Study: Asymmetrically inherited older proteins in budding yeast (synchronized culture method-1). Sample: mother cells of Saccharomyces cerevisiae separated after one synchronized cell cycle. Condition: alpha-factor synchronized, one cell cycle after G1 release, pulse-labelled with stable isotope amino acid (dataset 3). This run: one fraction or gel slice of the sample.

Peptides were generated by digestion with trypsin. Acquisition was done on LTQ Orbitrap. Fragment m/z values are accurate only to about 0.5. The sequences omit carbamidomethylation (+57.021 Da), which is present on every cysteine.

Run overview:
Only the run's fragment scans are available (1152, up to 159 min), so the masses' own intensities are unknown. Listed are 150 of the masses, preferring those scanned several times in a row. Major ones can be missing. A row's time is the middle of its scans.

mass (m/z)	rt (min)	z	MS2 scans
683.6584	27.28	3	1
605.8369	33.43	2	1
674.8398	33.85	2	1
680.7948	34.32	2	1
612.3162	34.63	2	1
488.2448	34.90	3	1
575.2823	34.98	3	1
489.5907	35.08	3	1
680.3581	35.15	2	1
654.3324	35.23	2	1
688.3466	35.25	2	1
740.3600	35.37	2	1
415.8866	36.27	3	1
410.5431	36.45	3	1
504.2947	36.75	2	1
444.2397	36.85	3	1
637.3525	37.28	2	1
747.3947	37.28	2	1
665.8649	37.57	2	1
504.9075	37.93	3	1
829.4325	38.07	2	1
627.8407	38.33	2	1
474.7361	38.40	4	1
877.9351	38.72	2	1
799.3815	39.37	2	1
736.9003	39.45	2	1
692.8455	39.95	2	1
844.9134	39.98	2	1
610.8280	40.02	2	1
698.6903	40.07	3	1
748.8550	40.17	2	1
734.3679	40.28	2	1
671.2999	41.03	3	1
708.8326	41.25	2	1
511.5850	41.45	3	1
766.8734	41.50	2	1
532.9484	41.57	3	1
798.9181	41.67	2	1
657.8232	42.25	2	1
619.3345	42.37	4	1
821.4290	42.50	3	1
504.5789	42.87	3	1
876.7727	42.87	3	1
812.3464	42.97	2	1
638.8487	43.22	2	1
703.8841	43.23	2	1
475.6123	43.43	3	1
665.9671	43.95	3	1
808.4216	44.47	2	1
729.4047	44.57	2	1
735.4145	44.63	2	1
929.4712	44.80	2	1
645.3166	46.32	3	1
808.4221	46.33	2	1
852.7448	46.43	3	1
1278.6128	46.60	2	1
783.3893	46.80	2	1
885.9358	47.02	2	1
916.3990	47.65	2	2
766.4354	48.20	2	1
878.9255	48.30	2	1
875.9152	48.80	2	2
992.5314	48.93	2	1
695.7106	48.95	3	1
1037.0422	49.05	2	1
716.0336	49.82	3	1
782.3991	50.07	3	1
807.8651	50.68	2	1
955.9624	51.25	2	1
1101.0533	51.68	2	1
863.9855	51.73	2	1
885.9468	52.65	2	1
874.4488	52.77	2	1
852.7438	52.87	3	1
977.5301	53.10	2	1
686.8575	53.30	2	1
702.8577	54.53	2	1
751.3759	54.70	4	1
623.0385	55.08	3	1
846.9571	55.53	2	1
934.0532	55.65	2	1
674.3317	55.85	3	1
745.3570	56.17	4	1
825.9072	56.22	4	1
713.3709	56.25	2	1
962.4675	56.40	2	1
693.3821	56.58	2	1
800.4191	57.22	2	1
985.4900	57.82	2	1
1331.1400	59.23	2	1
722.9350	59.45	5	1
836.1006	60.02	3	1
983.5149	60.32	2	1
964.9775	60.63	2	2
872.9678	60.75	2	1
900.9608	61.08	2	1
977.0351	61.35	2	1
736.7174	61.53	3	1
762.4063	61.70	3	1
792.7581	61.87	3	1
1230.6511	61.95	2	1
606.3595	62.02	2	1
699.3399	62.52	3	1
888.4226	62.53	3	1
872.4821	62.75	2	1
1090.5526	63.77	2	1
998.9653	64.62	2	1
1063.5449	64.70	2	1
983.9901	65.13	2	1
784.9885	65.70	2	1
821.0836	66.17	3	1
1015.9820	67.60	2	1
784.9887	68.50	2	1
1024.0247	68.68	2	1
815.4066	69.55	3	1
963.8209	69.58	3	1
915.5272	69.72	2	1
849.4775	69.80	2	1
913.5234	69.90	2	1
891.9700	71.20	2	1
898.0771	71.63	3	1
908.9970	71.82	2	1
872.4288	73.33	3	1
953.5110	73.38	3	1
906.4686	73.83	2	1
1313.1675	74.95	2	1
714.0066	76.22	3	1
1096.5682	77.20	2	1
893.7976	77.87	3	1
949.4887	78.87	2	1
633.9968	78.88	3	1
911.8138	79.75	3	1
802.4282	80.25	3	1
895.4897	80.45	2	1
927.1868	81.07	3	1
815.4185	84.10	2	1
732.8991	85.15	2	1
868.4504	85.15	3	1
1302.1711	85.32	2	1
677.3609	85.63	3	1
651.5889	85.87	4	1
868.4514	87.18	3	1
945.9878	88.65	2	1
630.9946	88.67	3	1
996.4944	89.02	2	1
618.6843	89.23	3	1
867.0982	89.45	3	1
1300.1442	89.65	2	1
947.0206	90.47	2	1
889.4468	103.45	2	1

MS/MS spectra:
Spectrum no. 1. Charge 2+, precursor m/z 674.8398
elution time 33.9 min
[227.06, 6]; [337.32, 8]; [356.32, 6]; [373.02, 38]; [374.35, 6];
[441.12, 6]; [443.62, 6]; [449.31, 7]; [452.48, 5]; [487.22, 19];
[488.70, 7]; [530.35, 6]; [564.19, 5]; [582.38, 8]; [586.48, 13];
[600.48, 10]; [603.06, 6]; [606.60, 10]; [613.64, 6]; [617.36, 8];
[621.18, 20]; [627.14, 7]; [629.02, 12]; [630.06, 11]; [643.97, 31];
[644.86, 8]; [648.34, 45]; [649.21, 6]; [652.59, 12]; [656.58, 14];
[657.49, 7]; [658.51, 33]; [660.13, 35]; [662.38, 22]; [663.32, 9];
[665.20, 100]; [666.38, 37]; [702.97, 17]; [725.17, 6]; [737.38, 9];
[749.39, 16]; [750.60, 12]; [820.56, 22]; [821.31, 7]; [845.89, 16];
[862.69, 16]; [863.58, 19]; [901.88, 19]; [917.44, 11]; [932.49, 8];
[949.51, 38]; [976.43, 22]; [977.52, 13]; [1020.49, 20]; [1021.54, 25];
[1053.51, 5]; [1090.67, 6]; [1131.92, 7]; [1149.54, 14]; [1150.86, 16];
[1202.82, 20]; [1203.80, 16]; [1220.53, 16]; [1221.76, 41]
Best match: KAEAEAYVNPEK
Match probability: 99%
Protein: Heat shock protein STI1 (STI1, P15705)
Labelled peaks: 373.02: y3 | 487.22: y4 | 586.48: y5 | 749.39: y6 | 820.56: y7 | 949.51: y8 | 1020.49: y9 | 1149.54: y10 | 1220.53: y11 | 600.48: b6 | 976.43: b9 | 488.70: b9^2 | 356.32: y3-17 | 932.49: y8-17 | 582.38: b6-18 | 977.52: b9+i

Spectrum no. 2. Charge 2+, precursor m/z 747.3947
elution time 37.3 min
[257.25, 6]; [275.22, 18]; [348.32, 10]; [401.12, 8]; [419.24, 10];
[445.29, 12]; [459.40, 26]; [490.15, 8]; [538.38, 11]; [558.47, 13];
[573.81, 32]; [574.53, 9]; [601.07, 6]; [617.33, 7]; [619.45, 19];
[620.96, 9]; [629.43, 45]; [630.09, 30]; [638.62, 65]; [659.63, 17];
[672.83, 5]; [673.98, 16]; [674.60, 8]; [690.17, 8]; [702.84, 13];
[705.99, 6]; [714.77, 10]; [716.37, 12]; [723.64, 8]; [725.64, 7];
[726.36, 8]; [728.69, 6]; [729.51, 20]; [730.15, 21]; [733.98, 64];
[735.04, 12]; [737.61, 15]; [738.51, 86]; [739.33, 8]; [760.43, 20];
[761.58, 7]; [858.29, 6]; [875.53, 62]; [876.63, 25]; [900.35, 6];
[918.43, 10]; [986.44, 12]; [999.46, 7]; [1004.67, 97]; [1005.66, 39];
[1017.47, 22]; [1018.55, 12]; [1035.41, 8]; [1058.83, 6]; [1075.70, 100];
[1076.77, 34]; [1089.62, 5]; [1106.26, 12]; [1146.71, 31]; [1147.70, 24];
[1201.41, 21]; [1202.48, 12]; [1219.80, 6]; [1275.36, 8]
Best match: FAEAAEDTTVAIKK
Match probability: 99%
Protein: Mitogen-activated protein kinase SLT2/MPK1 (SLT2, Q00772)
Labelled peaks: 275.22: y2 | 459.40: y4 | 558.47: y5 | 659.63: y6 | 760.43: y7 | 875.53: y8 | 1004.67: y9 | 1075.70: y10 | 538.38: y10^2 | 1146.71: y11 | 573.81: y11^2 | 638.62: y12^2 | 673.98: y13^2 | 348.32: b3 | 419.24: b4 | 490.15: b5 | 619.45: b6 | 1035.41: b10 | 1219.80: b12 | 257.25: y2-18 | 1058.83: y10-17 | 401.12: b4-18 | 716.37: b7-18 | 918.43: b9-18 | 1017.47: b10-18 | 1089.62: b11-17 | 738.51: prec-18^2 | 761.58: y7+i | 876.63: y8+i | 1005.66: y9+i | 1018.55: b10-18+i | 1076.77: y10+i | 1147.70: y11+i

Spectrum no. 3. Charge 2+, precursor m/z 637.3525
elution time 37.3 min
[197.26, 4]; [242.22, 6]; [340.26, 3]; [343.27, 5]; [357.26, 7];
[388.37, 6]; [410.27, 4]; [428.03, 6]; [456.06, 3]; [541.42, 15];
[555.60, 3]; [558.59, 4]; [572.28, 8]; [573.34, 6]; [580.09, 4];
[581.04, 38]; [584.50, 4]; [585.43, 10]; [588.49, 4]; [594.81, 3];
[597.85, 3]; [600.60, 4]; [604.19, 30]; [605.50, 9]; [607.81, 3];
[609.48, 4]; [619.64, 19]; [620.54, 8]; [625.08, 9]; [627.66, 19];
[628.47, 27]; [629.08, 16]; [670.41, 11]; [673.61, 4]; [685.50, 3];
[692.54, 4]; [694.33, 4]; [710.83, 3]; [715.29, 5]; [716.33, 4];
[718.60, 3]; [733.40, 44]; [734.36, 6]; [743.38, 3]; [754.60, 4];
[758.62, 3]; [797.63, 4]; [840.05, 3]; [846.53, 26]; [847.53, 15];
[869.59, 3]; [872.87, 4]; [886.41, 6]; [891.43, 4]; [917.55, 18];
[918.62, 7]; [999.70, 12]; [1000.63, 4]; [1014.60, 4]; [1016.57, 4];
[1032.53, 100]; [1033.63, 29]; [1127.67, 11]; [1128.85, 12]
Best match: IKDALESEIQK
Match probability: 99%
Protein: Signal recognition particle receptor subunit beta (SRP102, P36057)
Labelled peaks: 388.37: y3 | 604.19: y5 | 733.40: y6 | 846.53: y7 | 917.55: y8 | 1032.53: y9 | 581.04: y10^2 | 242.22: b2 | 357.26: b3 | 541.42: b5 | 670.41: b6 | 886.41: b8 | 999.70: b9 | 1127.67: b10 | 1014.60: y9-18 | 340.26: b3-17 | 410.27: b4-18 | 628.47: prec-18^2 | 734.36: y6+i | 847.53: y7+i | 918.62: y8+i | 1000.63: b9+i | 1033.63: y9+i

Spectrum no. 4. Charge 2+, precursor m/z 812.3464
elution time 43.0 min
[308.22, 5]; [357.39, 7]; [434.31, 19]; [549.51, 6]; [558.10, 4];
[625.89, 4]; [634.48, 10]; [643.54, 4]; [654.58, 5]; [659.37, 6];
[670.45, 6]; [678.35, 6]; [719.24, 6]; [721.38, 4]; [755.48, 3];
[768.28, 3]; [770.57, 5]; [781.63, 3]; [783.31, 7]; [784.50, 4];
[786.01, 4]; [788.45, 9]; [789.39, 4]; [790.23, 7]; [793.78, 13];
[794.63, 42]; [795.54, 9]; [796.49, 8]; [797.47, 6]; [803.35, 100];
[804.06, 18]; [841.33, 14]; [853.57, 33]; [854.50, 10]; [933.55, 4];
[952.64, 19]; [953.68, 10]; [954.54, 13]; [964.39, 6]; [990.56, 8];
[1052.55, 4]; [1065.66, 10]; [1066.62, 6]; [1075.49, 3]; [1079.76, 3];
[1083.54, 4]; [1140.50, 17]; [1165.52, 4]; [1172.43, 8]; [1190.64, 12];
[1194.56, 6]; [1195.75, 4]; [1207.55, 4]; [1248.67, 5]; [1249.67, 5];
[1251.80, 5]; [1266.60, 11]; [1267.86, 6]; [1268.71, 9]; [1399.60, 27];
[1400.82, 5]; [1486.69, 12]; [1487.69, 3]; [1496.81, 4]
Best match: HSMQGEIYEDAMGR
Match probability: 99%
Protein: Vacuolar protein sorting/targeting protein VPS10 (PEP1, P32319)
Labelled peaks: 434.31: y4 | 678.35: y6 | 841.33: y7 | 954.54: y8 | 1083.54: y9 | 1140.50: y10 | 1268.71: y11 | 1399.60: y12 | 1486.69: y13 | 670.45: b6 | 783.31: b7 | 1075.49: b9 | 1190.64: b10 | 1065.66: y9-18 | 1172.43: b10-18 | 755.48: a7 | 803.35: prec-18^2 | 784.50: b7+i | 1487.69: y13+i

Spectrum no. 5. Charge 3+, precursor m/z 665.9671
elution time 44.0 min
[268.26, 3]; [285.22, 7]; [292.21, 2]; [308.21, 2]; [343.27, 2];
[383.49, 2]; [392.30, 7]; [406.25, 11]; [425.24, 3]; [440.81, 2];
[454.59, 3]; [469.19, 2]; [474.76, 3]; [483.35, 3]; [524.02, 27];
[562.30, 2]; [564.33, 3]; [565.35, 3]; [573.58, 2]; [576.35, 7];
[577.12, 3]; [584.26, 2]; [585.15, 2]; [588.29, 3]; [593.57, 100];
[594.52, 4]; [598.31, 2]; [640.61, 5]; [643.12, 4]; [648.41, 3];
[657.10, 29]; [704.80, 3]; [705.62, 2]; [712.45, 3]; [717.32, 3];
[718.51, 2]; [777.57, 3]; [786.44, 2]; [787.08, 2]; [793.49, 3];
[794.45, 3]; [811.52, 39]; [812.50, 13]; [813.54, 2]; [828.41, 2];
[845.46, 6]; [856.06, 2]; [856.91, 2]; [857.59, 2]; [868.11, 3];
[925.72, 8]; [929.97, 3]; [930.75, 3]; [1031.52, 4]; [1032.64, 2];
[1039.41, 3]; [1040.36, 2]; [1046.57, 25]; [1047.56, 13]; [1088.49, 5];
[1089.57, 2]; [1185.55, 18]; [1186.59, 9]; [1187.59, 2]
Best match: HGMKEEVPGWQEYYDK
Match probability: 99%
Protein: Elongation factor 2 (EFT1, P32324)
Labelled peaks: 425.24: y3 | 588.29: y4 | 717.32: y5 | 845.46: y6 | 1031.52: y7 | 1088.49: y8 | 1185.55: y9 | 593.57: y9^2 | 929.97: y15^2 | 712.45: b6 | 811.52: b7 | 406.25: b7^2 | 483.35: b9^2 | 576.35: b10^2 | 704.80: b12^2 | 868.11: b14^2 | 925.72: b15^2 | 828.41: y6-17 | 565.35: b5-18 | 793.49: b7-18 | 794.45: b7-17 | 718.51: y5+i | 812.50: b7+i | 1032.64: y7+i | 1089.57: y8+i | 1186.59: y9+i

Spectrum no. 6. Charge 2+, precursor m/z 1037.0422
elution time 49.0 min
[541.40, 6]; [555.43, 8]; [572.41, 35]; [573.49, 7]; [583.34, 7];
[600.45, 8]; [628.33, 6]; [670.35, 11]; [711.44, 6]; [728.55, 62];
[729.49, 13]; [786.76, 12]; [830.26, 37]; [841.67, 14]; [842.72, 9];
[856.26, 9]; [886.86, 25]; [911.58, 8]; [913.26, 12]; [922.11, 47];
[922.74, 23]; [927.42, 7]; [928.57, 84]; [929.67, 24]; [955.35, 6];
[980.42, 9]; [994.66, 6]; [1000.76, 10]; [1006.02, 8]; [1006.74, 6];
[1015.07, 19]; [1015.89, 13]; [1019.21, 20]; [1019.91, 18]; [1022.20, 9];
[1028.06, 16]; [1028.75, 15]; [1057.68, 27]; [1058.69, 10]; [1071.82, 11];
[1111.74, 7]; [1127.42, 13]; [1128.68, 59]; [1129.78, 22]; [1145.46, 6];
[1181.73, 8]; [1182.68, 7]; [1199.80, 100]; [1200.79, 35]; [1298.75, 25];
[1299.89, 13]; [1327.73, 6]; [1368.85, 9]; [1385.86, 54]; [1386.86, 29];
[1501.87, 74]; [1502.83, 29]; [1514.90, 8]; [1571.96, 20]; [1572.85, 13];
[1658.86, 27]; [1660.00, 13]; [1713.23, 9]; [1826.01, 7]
Best match: TEALSGESVAAESIRPNLTK
Match probability: 99%
Protein: Cell division control protein 11 (CDC11, P32458)
Labelled peaks: 572.41: y5 | 728.55: y6 | 841.67: y7 | 928.57: y8 | 1057.68: y9 | 1128.68: y10 | 1199.80: y11 | 600.45: y11^2 | 1298.75: y12 | 1385.86: y13 | 1514.90: y14 | 1571.96: y15 | 786.76: y15^2 | 1658.86: y16 | 830.26: y16^2 | 886.86: y17^2 | 922.11: y18^2 | 1145.46: b12 | 1501.87: b15 | 555.43: y5-17 | 711.44: y6-17 | 911.58: y8-17 | 1111.74: y10-17 | 1181.73: y11-18 | 1368.85: y13-17 | 541.40: b6-18 | 670.35: b7-18 | 927.42: b10-18 | 1327.73: b14-18 | 1028.06: prec-18^2 | 573.49: y5+i | 729.49: y6+i | 842.72: y7+i | 929.67: y8+i | 1058.69: y9+i | 1129.78: y10+i | 1200.79: y11+i | 1299.89: y12+i | 1386.86: y13+i | 1502.83: b15+i | 1572.85: y15+i | 1660.00: y16+i

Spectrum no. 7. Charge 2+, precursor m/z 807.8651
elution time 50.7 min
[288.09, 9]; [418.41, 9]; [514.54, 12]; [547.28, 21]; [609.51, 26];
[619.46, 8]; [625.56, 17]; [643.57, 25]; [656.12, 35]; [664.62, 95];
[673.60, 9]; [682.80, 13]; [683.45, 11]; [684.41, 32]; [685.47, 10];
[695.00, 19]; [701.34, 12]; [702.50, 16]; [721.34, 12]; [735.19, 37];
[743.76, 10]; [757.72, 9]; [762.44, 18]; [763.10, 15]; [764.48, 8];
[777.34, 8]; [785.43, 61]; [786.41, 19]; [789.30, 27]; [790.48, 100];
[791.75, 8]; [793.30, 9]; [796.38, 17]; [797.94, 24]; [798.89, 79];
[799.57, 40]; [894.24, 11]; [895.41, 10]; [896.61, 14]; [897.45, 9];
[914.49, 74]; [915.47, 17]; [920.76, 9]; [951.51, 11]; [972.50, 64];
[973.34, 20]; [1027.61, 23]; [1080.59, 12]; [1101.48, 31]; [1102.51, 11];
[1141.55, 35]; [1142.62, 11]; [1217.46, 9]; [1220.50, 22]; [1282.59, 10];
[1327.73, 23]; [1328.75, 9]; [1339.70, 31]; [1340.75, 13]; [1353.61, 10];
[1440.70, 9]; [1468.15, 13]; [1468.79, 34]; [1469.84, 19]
Best match: TWWNIETHENER
Match probability: 99%
Protein: Dolichyl-phosphate-mannose--protein mannosyltransferase 2 (PMT2, P31382) (or a close relative)
Labelled peaks: 418.41: y3 | 547.28: y4 | 684.41: y5 | 785.43: y6 | 914.49: y7 | 1027.61: y8 | 514.54: y8^2 | 1141.55: y9 | 1327.73: y10 | 664.62: y10^2 | 757.72: y11^2 | 288.09: b2 | 701.34: b5 | 1440.70: b11 | 683.45: b5-18 | 798.89: prec-18^2 | 685.47: y5+i | 786.41: y6+i | 915.47: y7+i | 1142.62: y9+i | 1328.75: y10+i

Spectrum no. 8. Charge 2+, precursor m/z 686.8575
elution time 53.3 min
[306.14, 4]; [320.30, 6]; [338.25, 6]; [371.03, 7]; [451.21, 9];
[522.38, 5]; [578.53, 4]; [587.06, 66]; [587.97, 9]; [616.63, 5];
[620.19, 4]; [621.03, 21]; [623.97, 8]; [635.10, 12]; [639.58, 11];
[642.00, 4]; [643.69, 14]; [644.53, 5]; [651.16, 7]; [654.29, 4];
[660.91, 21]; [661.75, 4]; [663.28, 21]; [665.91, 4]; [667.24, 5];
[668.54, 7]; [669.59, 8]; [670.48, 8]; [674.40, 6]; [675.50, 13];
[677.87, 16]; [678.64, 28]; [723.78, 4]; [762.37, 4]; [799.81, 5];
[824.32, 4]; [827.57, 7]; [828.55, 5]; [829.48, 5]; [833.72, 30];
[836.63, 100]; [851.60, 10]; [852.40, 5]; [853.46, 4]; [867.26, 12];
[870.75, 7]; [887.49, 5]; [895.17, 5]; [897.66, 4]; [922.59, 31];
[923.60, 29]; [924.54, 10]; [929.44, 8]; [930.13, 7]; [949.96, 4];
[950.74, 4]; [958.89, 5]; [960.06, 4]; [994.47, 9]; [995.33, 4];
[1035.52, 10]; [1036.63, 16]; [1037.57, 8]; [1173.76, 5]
Best match: SLHLAEEDAFLK
Match probability: 99%
Protein: 2-oxoglutarate dehydrogenase, mitochondrial (KGD1, P20967)
Labelled peaks: 851.60: y7 | 922.59: y8 | 1035.52: y9 | 587.06: y10^2 | 643.69: y11^2 | 338.25: b3 | 451.21: b4 | 522.38: b5 | 320.30: b3-18 | 762.37: b7-18 | 677.87: prec-18^2

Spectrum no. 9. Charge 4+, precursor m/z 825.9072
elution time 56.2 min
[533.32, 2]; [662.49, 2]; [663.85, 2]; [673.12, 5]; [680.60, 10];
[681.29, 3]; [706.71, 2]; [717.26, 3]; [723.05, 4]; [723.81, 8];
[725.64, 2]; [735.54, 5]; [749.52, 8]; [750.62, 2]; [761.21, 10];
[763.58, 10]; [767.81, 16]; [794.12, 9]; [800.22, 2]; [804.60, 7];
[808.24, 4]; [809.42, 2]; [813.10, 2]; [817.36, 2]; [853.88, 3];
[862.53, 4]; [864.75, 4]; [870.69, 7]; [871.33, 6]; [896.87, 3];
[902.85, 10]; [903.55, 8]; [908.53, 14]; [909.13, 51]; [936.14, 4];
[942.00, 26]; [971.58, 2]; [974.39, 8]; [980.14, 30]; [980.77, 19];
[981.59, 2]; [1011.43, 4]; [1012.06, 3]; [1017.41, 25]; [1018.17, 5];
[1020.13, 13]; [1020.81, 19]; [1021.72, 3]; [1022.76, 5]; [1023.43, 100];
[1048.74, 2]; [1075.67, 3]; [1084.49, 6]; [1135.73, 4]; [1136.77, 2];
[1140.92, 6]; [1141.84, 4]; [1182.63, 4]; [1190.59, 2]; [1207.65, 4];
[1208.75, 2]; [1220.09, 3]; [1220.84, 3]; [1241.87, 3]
Best match: SFEDVNETVIKPHVQQWQSGELSEETKR
Match probability: 99%
Protein: ADP-ribosylation factor GTPase-activating protein GCS1 (GCS1, P35197)
Labelled peaks: 533.32: y4 | 662.49: y5 | 971.58: y16^2 | 1020.13: y17^2 | 794.12: y20^3 | 908.53: y23^3 | 980.14: y25^3 | 1220.09: b21^2 | 680.60: b12^2 or y17^3

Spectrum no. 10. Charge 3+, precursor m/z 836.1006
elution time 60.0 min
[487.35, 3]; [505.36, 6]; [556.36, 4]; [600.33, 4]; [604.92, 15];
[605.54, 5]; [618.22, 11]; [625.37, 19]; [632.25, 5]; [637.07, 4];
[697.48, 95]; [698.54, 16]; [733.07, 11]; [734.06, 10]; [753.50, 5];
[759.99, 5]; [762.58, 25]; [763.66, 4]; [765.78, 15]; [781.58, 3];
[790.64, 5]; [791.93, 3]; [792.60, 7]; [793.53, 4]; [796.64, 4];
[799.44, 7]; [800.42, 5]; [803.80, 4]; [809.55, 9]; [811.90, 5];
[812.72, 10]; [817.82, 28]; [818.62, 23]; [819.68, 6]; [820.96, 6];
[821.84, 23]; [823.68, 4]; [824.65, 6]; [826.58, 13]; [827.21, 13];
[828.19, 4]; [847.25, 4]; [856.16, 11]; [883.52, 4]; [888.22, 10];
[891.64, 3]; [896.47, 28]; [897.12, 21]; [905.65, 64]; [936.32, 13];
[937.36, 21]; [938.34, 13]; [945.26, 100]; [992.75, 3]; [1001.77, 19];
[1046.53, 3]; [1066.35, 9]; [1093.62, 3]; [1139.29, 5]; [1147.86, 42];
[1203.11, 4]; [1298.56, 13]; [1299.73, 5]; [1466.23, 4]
Best match: LVYEIPTEHESPNNSVPLALQR
Match probability: 99%
Protein: Ubiquitin carboxyl-terminal hydrolase 15 (UBP15, P50101)
Labelled peaks: 697.48: y6 | 883.52: y8 | 556.36: y10^2 | 604.92: y11^2 | 781.58: y14^2 | 1066.35: y19^2 | 1147.86: y20^2 | 505.36: b4 | 618.22: b5 | 1298.56: b11 | 812.72: b14^2 | 856.16: b15^2 | 905.65: b16^2 | 896.47: y16^2 or b16-18^2 | 945.26: y17^2 or b8 | 1001.77: y18^2 or b18-18^2 | 1299.73: b11+i

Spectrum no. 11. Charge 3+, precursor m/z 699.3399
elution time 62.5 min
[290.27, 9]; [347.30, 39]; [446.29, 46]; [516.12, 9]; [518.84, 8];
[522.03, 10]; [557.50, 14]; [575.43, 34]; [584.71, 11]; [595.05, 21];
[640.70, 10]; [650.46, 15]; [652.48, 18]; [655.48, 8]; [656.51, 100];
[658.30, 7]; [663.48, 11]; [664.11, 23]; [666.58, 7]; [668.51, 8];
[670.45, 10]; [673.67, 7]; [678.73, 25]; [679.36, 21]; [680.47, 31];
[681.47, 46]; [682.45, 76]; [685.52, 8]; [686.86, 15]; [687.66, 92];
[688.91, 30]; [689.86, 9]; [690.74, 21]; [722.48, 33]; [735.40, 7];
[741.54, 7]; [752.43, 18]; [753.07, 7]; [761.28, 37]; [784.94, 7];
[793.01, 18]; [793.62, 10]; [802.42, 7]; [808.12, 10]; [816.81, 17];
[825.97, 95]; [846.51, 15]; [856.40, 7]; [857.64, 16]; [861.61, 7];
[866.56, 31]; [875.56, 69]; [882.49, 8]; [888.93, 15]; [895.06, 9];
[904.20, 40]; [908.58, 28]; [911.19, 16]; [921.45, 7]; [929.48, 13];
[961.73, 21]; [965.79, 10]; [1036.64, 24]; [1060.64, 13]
Best match: KGSQGVIASTMQDAFEVGDR
Match probability: 99%
Protein: Probable NADPH:adrenodoxin oxidoreductase, mitochondrial (ARH1, P48360)
Labelled peaks: 290.27: y2 | 347.30: y3 | 446.29: y4 | 575.43: y5 | 722.48: y6 | 793.62: y7 | 908.58: y8 | 1036.64: y9 | 518.84: y9^2 | 584.71: y10^2 | 557.50: b6 | 670.45: b7 | 741.54: b8 | 929.48: b10 | 1060.64: b11 | 595.05: b12^2 | 825.97: b16^2 | 875.56: b17^2 | 904.20: b18^2 | 961.73: b19^2 | 522.03: b11-18^2 | 866.56: b17-18^2 | 895.06: b18-18^2 | 652.48: b13^2 or b7-18

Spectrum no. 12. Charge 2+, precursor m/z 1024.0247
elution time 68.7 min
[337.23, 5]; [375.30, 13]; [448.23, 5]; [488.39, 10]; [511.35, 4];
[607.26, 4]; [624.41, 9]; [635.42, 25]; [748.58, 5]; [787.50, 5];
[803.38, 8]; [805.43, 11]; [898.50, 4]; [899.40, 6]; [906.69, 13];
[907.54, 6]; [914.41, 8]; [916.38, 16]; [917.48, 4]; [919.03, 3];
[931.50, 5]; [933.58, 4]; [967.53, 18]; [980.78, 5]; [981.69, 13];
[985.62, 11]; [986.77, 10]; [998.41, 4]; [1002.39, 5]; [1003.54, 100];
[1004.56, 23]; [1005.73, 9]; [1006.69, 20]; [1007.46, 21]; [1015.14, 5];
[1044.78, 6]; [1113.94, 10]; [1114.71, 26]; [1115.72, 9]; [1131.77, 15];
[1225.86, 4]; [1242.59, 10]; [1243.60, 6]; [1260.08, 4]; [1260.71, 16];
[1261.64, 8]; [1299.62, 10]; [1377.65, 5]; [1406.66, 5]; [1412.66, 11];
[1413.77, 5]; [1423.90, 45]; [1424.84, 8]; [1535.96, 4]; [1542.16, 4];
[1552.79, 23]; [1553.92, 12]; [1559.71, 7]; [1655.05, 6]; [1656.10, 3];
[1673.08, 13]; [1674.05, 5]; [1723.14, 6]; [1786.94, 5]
Best match: LPNGLEYEQPTGLFINNK
Match probability: 99%
Protein: Potassium-activated aldehyde dehydrogenase, mitochondrial (ALD4, P46367)
Labelled peaks: 375.30: y3 | 488.39: y4 | 635.42: y5 | 748.58: y6 | 805.43: y7 | 906.69: y8 | 1003.54: y9 | 1131.77: y10 | 1260.71: y11 | 1423.90: y12 | 1552.79: y13 | 919.03: y16^2 | 967.53: y17^2 | 624.41: b6 | 916.38: b8 | 1044.78: b9 | 1242.59: b11 | 1299.62: b12 | 1412.66: b13 | 1559.71: b14 | 1673.08: b15 | 1786.94: b16 | 985.62: y9-18 | 1114.71: y10-17 | 1406.66: y12-17 | 607.26: b6-17 | 898.50: b8-18 | 899.40: b8-17 | 1655.05: b15-18 | 1015.14: prec-18^2 | 907.54: y8+i | 917.48: b8+i | 1004.56: y9+i | 1115.72: y10-17+i | 1261.64: y11+i | 1413.77: b13+i | 1424.84: y12+i | 1553.92: y13+i | 1656.10: b15-18+i | 1674.05: b15+i

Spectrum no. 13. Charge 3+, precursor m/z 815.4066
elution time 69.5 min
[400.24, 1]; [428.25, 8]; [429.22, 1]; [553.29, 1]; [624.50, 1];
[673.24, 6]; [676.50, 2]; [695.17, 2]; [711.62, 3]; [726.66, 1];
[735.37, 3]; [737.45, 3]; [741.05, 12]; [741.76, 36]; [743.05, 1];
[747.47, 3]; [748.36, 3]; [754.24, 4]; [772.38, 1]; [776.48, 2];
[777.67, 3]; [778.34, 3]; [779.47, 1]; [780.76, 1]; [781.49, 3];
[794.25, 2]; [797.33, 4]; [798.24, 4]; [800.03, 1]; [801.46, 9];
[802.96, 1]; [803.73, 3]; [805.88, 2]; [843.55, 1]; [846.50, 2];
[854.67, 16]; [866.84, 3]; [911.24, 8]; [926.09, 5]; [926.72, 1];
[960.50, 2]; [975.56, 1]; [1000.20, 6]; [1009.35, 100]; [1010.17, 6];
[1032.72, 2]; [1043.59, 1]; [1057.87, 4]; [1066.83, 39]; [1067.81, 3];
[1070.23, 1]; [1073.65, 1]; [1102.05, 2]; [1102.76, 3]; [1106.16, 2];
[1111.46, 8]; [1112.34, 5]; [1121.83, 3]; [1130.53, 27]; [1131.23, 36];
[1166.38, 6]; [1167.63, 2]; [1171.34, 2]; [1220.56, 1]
Best match: LAGADPVLGVEMASTGEVATFGHSK
Match probability: 99%
Protein: Multifunctional protein URA2 (URA2, P07259)
Labelled peaks: 676.50: y6 | 747.47: y7 | 1032.72: y10 | 854.67: y17^2 | 911.24: y18^2 | 960.50: y19^2 | 1066.83: y21^2 | 1102.05: y22^2 | 1130.53: y23^2 | 1166.38: y24^2 | 737.45: b8 | 1009.35: y20^2 or b21^2

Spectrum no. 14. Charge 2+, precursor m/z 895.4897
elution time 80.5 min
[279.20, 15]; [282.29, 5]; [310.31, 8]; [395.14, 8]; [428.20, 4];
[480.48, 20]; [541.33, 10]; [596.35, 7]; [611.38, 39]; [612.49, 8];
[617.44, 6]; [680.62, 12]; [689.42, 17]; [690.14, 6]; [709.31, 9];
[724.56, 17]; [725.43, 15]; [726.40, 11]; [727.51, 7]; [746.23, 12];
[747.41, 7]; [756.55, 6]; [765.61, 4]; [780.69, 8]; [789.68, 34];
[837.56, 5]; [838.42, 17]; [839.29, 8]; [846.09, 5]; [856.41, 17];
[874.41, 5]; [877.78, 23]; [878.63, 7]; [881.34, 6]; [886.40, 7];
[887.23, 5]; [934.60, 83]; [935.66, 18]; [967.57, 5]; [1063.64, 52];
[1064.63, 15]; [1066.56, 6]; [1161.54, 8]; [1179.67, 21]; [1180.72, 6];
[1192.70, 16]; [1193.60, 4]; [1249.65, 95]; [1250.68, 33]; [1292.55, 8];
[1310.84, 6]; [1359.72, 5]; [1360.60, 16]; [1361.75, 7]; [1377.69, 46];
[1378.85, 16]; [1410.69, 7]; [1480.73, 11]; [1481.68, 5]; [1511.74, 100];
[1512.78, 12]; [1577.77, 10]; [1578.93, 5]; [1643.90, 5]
Best match: VISIQGEEPLIMGLYK
Match probability: 99%
Protein: Protein SDS24 (SDS24, P38314)
Labelled peaks: 310.31: y2 | 480.48: y4 | 611.38: y5 | 724.56: y6 | 837.56: y7 | 934.60: y8 | 1063.64: y9 | 1192.70: y10 | 1249.65: y11 | 1377.69: y12 | 689.42: y12^2 | 746.23: y13^2 | 1577.77: y14 | 789.68: y14^2 | 846.09: y15^2 | 541.33: b5 | 856.41: b8 | 1066.56: b10 | 1179.67: b11 | 1310.84: b12 | 1480.73: b14 | 1643.90: b15 | 1359.72: y12-18 | 680.62: y12-18^2 | 780.69: y14-18^2 | 282.29: b3-18 | 709.31: b7-18 | 838.42: b8-18 | 612.49: y5+i | 839.29: b8-18+i | 935.66: y8+i | 1064.63: y9+i | 1180.72: b11+i | 1193.60: y10+i | 1250.68: y11+i | 1378.85: y12+i | 1481.68: b14+i | 1578.93: y14+i

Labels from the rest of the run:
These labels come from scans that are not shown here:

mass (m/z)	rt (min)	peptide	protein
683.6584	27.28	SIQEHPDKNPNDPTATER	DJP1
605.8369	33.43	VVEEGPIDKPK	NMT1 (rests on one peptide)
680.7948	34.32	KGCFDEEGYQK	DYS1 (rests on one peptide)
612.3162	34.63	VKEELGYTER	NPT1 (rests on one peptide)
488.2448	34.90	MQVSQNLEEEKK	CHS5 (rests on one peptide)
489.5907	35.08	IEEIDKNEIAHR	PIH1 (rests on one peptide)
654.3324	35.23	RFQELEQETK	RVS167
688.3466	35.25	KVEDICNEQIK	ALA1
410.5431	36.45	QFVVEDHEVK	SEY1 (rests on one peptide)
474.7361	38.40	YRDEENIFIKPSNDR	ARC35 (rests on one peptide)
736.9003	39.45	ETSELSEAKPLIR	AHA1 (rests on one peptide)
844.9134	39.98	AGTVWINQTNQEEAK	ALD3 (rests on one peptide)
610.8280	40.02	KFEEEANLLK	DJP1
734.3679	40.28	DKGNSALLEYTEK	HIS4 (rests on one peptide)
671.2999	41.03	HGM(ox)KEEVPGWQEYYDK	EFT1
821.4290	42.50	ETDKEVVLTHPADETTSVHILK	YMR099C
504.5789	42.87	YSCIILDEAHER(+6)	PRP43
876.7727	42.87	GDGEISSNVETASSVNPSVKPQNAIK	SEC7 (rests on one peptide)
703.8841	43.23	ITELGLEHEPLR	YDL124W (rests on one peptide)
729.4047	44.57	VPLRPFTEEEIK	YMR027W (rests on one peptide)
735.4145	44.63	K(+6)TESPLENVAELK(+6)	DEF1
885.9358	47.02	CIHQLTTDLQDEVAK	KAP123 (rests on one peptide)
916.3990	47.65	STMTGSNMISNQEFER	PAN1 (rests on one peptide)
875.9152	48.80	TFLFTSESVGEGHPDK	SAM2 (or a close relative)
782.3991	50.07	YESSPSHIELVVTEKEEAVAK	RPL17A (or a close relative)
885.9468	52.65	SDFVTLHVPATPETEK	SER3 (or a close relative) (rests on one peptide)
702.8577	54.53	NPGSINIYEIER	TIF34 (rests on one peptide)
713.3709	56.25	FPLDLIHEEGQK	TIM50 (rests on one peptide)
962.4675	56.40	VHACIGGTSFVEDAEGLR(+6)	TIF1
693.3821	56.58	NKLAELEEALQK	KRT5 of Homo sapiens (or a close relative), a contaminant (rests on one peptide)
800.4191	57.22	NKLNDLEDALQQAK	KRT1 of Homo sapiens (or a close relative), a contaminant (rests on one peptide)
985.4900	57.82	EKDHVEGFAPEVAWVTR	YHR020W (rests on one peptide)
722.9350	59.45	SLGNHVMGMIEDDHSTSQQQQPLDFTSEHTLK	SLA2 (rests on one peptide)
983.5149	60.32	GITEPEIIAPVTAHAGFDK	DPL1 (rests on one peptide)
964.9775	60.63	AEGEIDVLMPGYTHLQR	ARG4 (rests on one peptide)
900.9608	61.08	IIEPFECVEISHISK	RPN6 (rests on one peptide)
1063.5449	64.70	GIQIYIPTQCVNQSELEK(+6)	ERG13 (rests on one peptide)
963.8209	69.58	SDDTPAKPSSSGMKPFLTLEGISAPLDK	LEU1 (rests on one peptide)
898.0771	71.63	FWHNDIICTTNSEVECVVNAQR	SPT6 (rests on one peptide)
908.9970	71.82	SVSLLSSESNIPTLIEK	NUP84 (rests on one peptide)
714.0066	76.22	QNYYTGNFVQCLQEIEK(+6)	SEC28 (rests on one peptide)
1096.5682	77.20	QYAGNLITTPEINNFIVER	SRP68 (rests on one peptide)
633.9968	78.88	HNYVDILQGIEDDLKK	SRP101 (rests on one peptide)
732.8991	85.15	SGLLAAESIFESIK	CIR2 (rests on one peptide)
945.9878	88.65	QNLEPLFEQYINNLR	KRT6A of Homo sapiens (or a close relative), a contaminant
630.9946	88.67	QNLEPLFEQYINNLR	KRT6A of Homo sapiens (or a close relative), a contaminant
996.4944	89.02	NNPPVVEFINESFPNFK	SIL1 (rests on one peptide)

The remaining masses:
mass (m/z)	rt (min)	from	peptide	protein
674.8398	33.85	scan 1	KAEAEAYVNPEK	STI1
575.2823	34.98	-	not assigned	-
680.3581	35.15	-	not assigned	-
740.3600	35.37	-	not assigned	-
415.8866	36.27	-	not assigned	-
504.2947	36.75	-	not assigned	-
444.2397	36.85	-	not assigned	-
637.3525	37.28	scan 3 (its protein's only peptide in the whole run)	IKDALESEIQK	SRP102 (rests on one peptide)
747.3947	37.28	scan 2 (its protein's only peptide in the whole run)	FAEAAEDTTVAIKK	SLT2 (rests on one peptide)
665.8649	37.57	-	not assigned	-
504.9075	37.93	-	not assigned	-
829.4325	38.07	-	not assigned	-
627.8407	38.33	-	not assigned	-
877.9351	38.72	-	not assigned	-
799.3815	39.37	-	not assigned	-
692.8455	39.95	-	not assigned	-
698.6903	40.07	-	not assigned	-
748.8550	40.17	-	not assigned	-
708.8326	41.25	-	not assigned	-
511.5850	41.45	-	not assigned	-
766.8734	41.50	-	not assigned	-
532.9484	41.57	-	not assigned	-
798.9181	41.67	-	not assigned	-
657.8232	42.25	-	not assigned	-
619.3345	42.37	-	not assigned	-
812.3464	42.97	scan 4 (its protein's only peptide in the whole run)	HSMQGEIYEDAMGR	PEP1 (rests on one peptide)
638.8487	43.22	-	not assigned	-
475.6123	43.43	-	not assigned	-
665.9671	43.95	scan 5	HGMKEEVPGWQEYYDK	EFT1
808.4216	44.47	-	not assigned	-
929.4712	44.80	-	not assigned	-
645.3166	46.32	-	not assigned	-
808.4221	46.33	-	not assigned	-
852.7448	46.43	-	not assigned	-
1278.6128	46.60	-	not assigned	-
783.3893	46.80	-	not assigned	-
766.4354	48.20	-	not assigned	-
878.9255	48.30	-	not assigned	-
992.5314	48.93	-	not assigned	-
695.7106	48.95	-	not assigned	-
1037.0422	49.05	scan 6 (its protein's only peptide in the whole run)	TEALSGESVAAESIRPNLTK	CDC11 (rests on one peptide)
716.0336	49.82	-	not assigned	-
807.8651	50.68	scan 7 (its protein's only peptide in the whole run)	TWWNIETHENER	PMT2 (or a close relative) (rests on one peptide)
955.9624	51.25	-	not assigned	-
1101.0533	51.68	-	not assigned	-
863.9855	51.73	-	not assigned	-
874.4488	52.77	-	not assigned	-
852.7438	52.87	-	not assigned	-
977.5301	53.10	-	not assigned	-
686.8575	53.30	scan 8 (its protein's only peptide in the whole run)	SLHLAEEDAFLK	KGD1 (rests on one peptide)
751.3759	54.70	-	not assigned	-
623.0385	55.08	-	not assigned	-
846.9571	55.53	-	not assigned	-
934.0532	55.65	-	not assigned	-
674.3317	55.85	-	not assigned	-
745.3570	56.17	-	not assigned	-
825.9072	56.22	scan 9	SFEDVNETVIKPHVQQWQSGELSEETKR	GCS1
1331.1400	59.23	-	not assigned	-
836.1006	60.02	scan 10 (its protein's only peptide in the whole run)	LVYEIPTEHESPNNSVPLALQR	UBP15 (rests on one peptide)
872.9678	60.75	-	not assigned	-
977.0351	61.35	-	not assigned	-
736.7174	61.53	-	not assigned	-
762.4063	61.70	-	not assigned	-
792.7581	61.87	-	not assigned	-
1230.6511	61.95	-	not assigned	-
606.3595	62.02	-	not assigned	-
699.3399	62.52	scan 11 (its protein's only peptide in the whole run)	KGSQGVIASTMQDAFEVGDR	ARH1 (rests on one peptide)
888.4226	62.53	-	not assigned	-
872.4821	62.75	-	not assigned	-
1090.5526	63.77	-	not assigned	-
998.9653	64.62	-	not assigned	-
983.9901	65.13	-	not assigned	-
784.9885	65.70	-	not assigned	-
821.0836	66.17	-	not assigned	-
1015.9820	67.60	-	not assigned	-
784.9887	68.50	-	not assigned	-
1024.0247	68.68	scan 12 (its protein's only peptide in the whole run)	LPNGLEYEQPTGLFINNK	ALD4 (rests on one peptide)
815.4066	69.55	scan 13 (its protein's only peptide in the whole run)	LAGADPVLGVEMASTGEVATFGHSK	URA2 (rests on one peptide)
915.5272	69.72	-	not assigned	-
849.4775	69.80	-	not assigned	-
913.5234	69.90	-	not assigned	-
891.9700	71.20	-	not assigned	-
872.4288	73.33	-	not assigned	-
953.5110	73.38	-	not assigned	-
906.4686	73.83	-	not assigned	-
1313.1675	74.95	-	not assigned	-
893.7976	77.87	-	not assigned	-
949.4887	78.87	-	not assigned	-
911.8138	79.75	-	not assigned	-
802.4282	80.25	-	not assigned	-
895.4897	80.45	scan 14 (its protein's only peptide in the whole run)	VISIQGEEPLIMGLYK	SDS24 (rests on one peptide)
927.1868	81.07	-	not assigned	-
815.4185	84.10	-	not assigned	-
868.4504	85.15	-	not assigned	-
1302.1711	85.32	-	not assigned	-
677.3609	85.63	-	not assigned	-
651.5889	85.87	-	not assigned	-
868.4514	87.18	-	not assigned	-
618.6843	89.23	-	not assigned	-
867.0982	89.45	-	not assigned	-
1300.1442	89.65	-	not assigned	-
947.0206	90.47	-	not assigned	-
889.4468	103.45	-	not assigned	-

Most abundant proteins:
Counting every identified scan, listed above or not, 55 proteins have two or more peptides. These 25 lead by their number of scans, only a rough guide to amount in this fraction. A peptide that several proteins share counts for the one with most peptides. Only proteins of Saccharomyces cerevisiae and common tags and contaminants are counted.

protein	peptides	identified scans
Glyceraldehyde-3-phosphate dehydrogenase 3 (TDH3, P00359)	5	104
Elongation factor 1-alpha (TEF1, P02994)	2	52
Alcohol dehydrogenase 1 (ADH1, P00330)	3	49
Phosphoglycerate kinase (PGK1, P00560)	3	30
Small ribosomal subunit protein uS8A (RPS22A, P0C0W1) (or a close relative)	2	25
Large ribosomal subunit protein uL10 (RPP0, P05317)	2	15
Fatty acid synthase subunit alpha (FAS2, P19097)	6	8
S-adenosylmethionine synthase 2 (SAM2, P19358)	3	7
Elongation factor 3A (YEF3, P16521)	3	7
Keratin, type I cytoskeletal 9 (KRT9, P35527, Homo sapiens), a common contaminant	3	7
Acetyl-CoA carboxylase (ACC1, Q00955)	4	5
Elongation factor 2 (EFT1, P32324)	3	5
Fatty acid synthase subunit beta (FAS1, P07149)	3	5
Polyadenylate-binding protein, cytoplasmic and nuclear (PAB1, P04147)	3	4
SEC14 cytosolic factor (SEC14, P24280)	3	4
Keratin, type I cytoskeletal 14 (KRT14, P02533, Homo sapiens), a common contaminant	3	4
Small ribosomal subunit protein eS12 (RPS12, P48589)	2	4
Glucose-6-phosphate 1-epimerase (YMR099C, Q03161)	2	4
Lysine--tRNA ligase, cytoplasmic (KRS1, P15180)	2	4
ATP-dependent RNA helicase eIF4A (TIF1, P10081)	2	4
Homoserine dehydrogenase (HOM6, P31116)	2	4
Inosine-5'-monophosphate dehydrogenase 3 (IMD3, P50095)	2	4
Pyruvate decarboxylase isozyme 1 (PDC1, P06169)	2	4
Pre-mRNA-splicing factor ATP-dependent RNA helicase PRP43 (PRP43, P53131)	2	4
Peptidyl-prolyl cis-trans isomerase D (CPR5, P35176)	3	3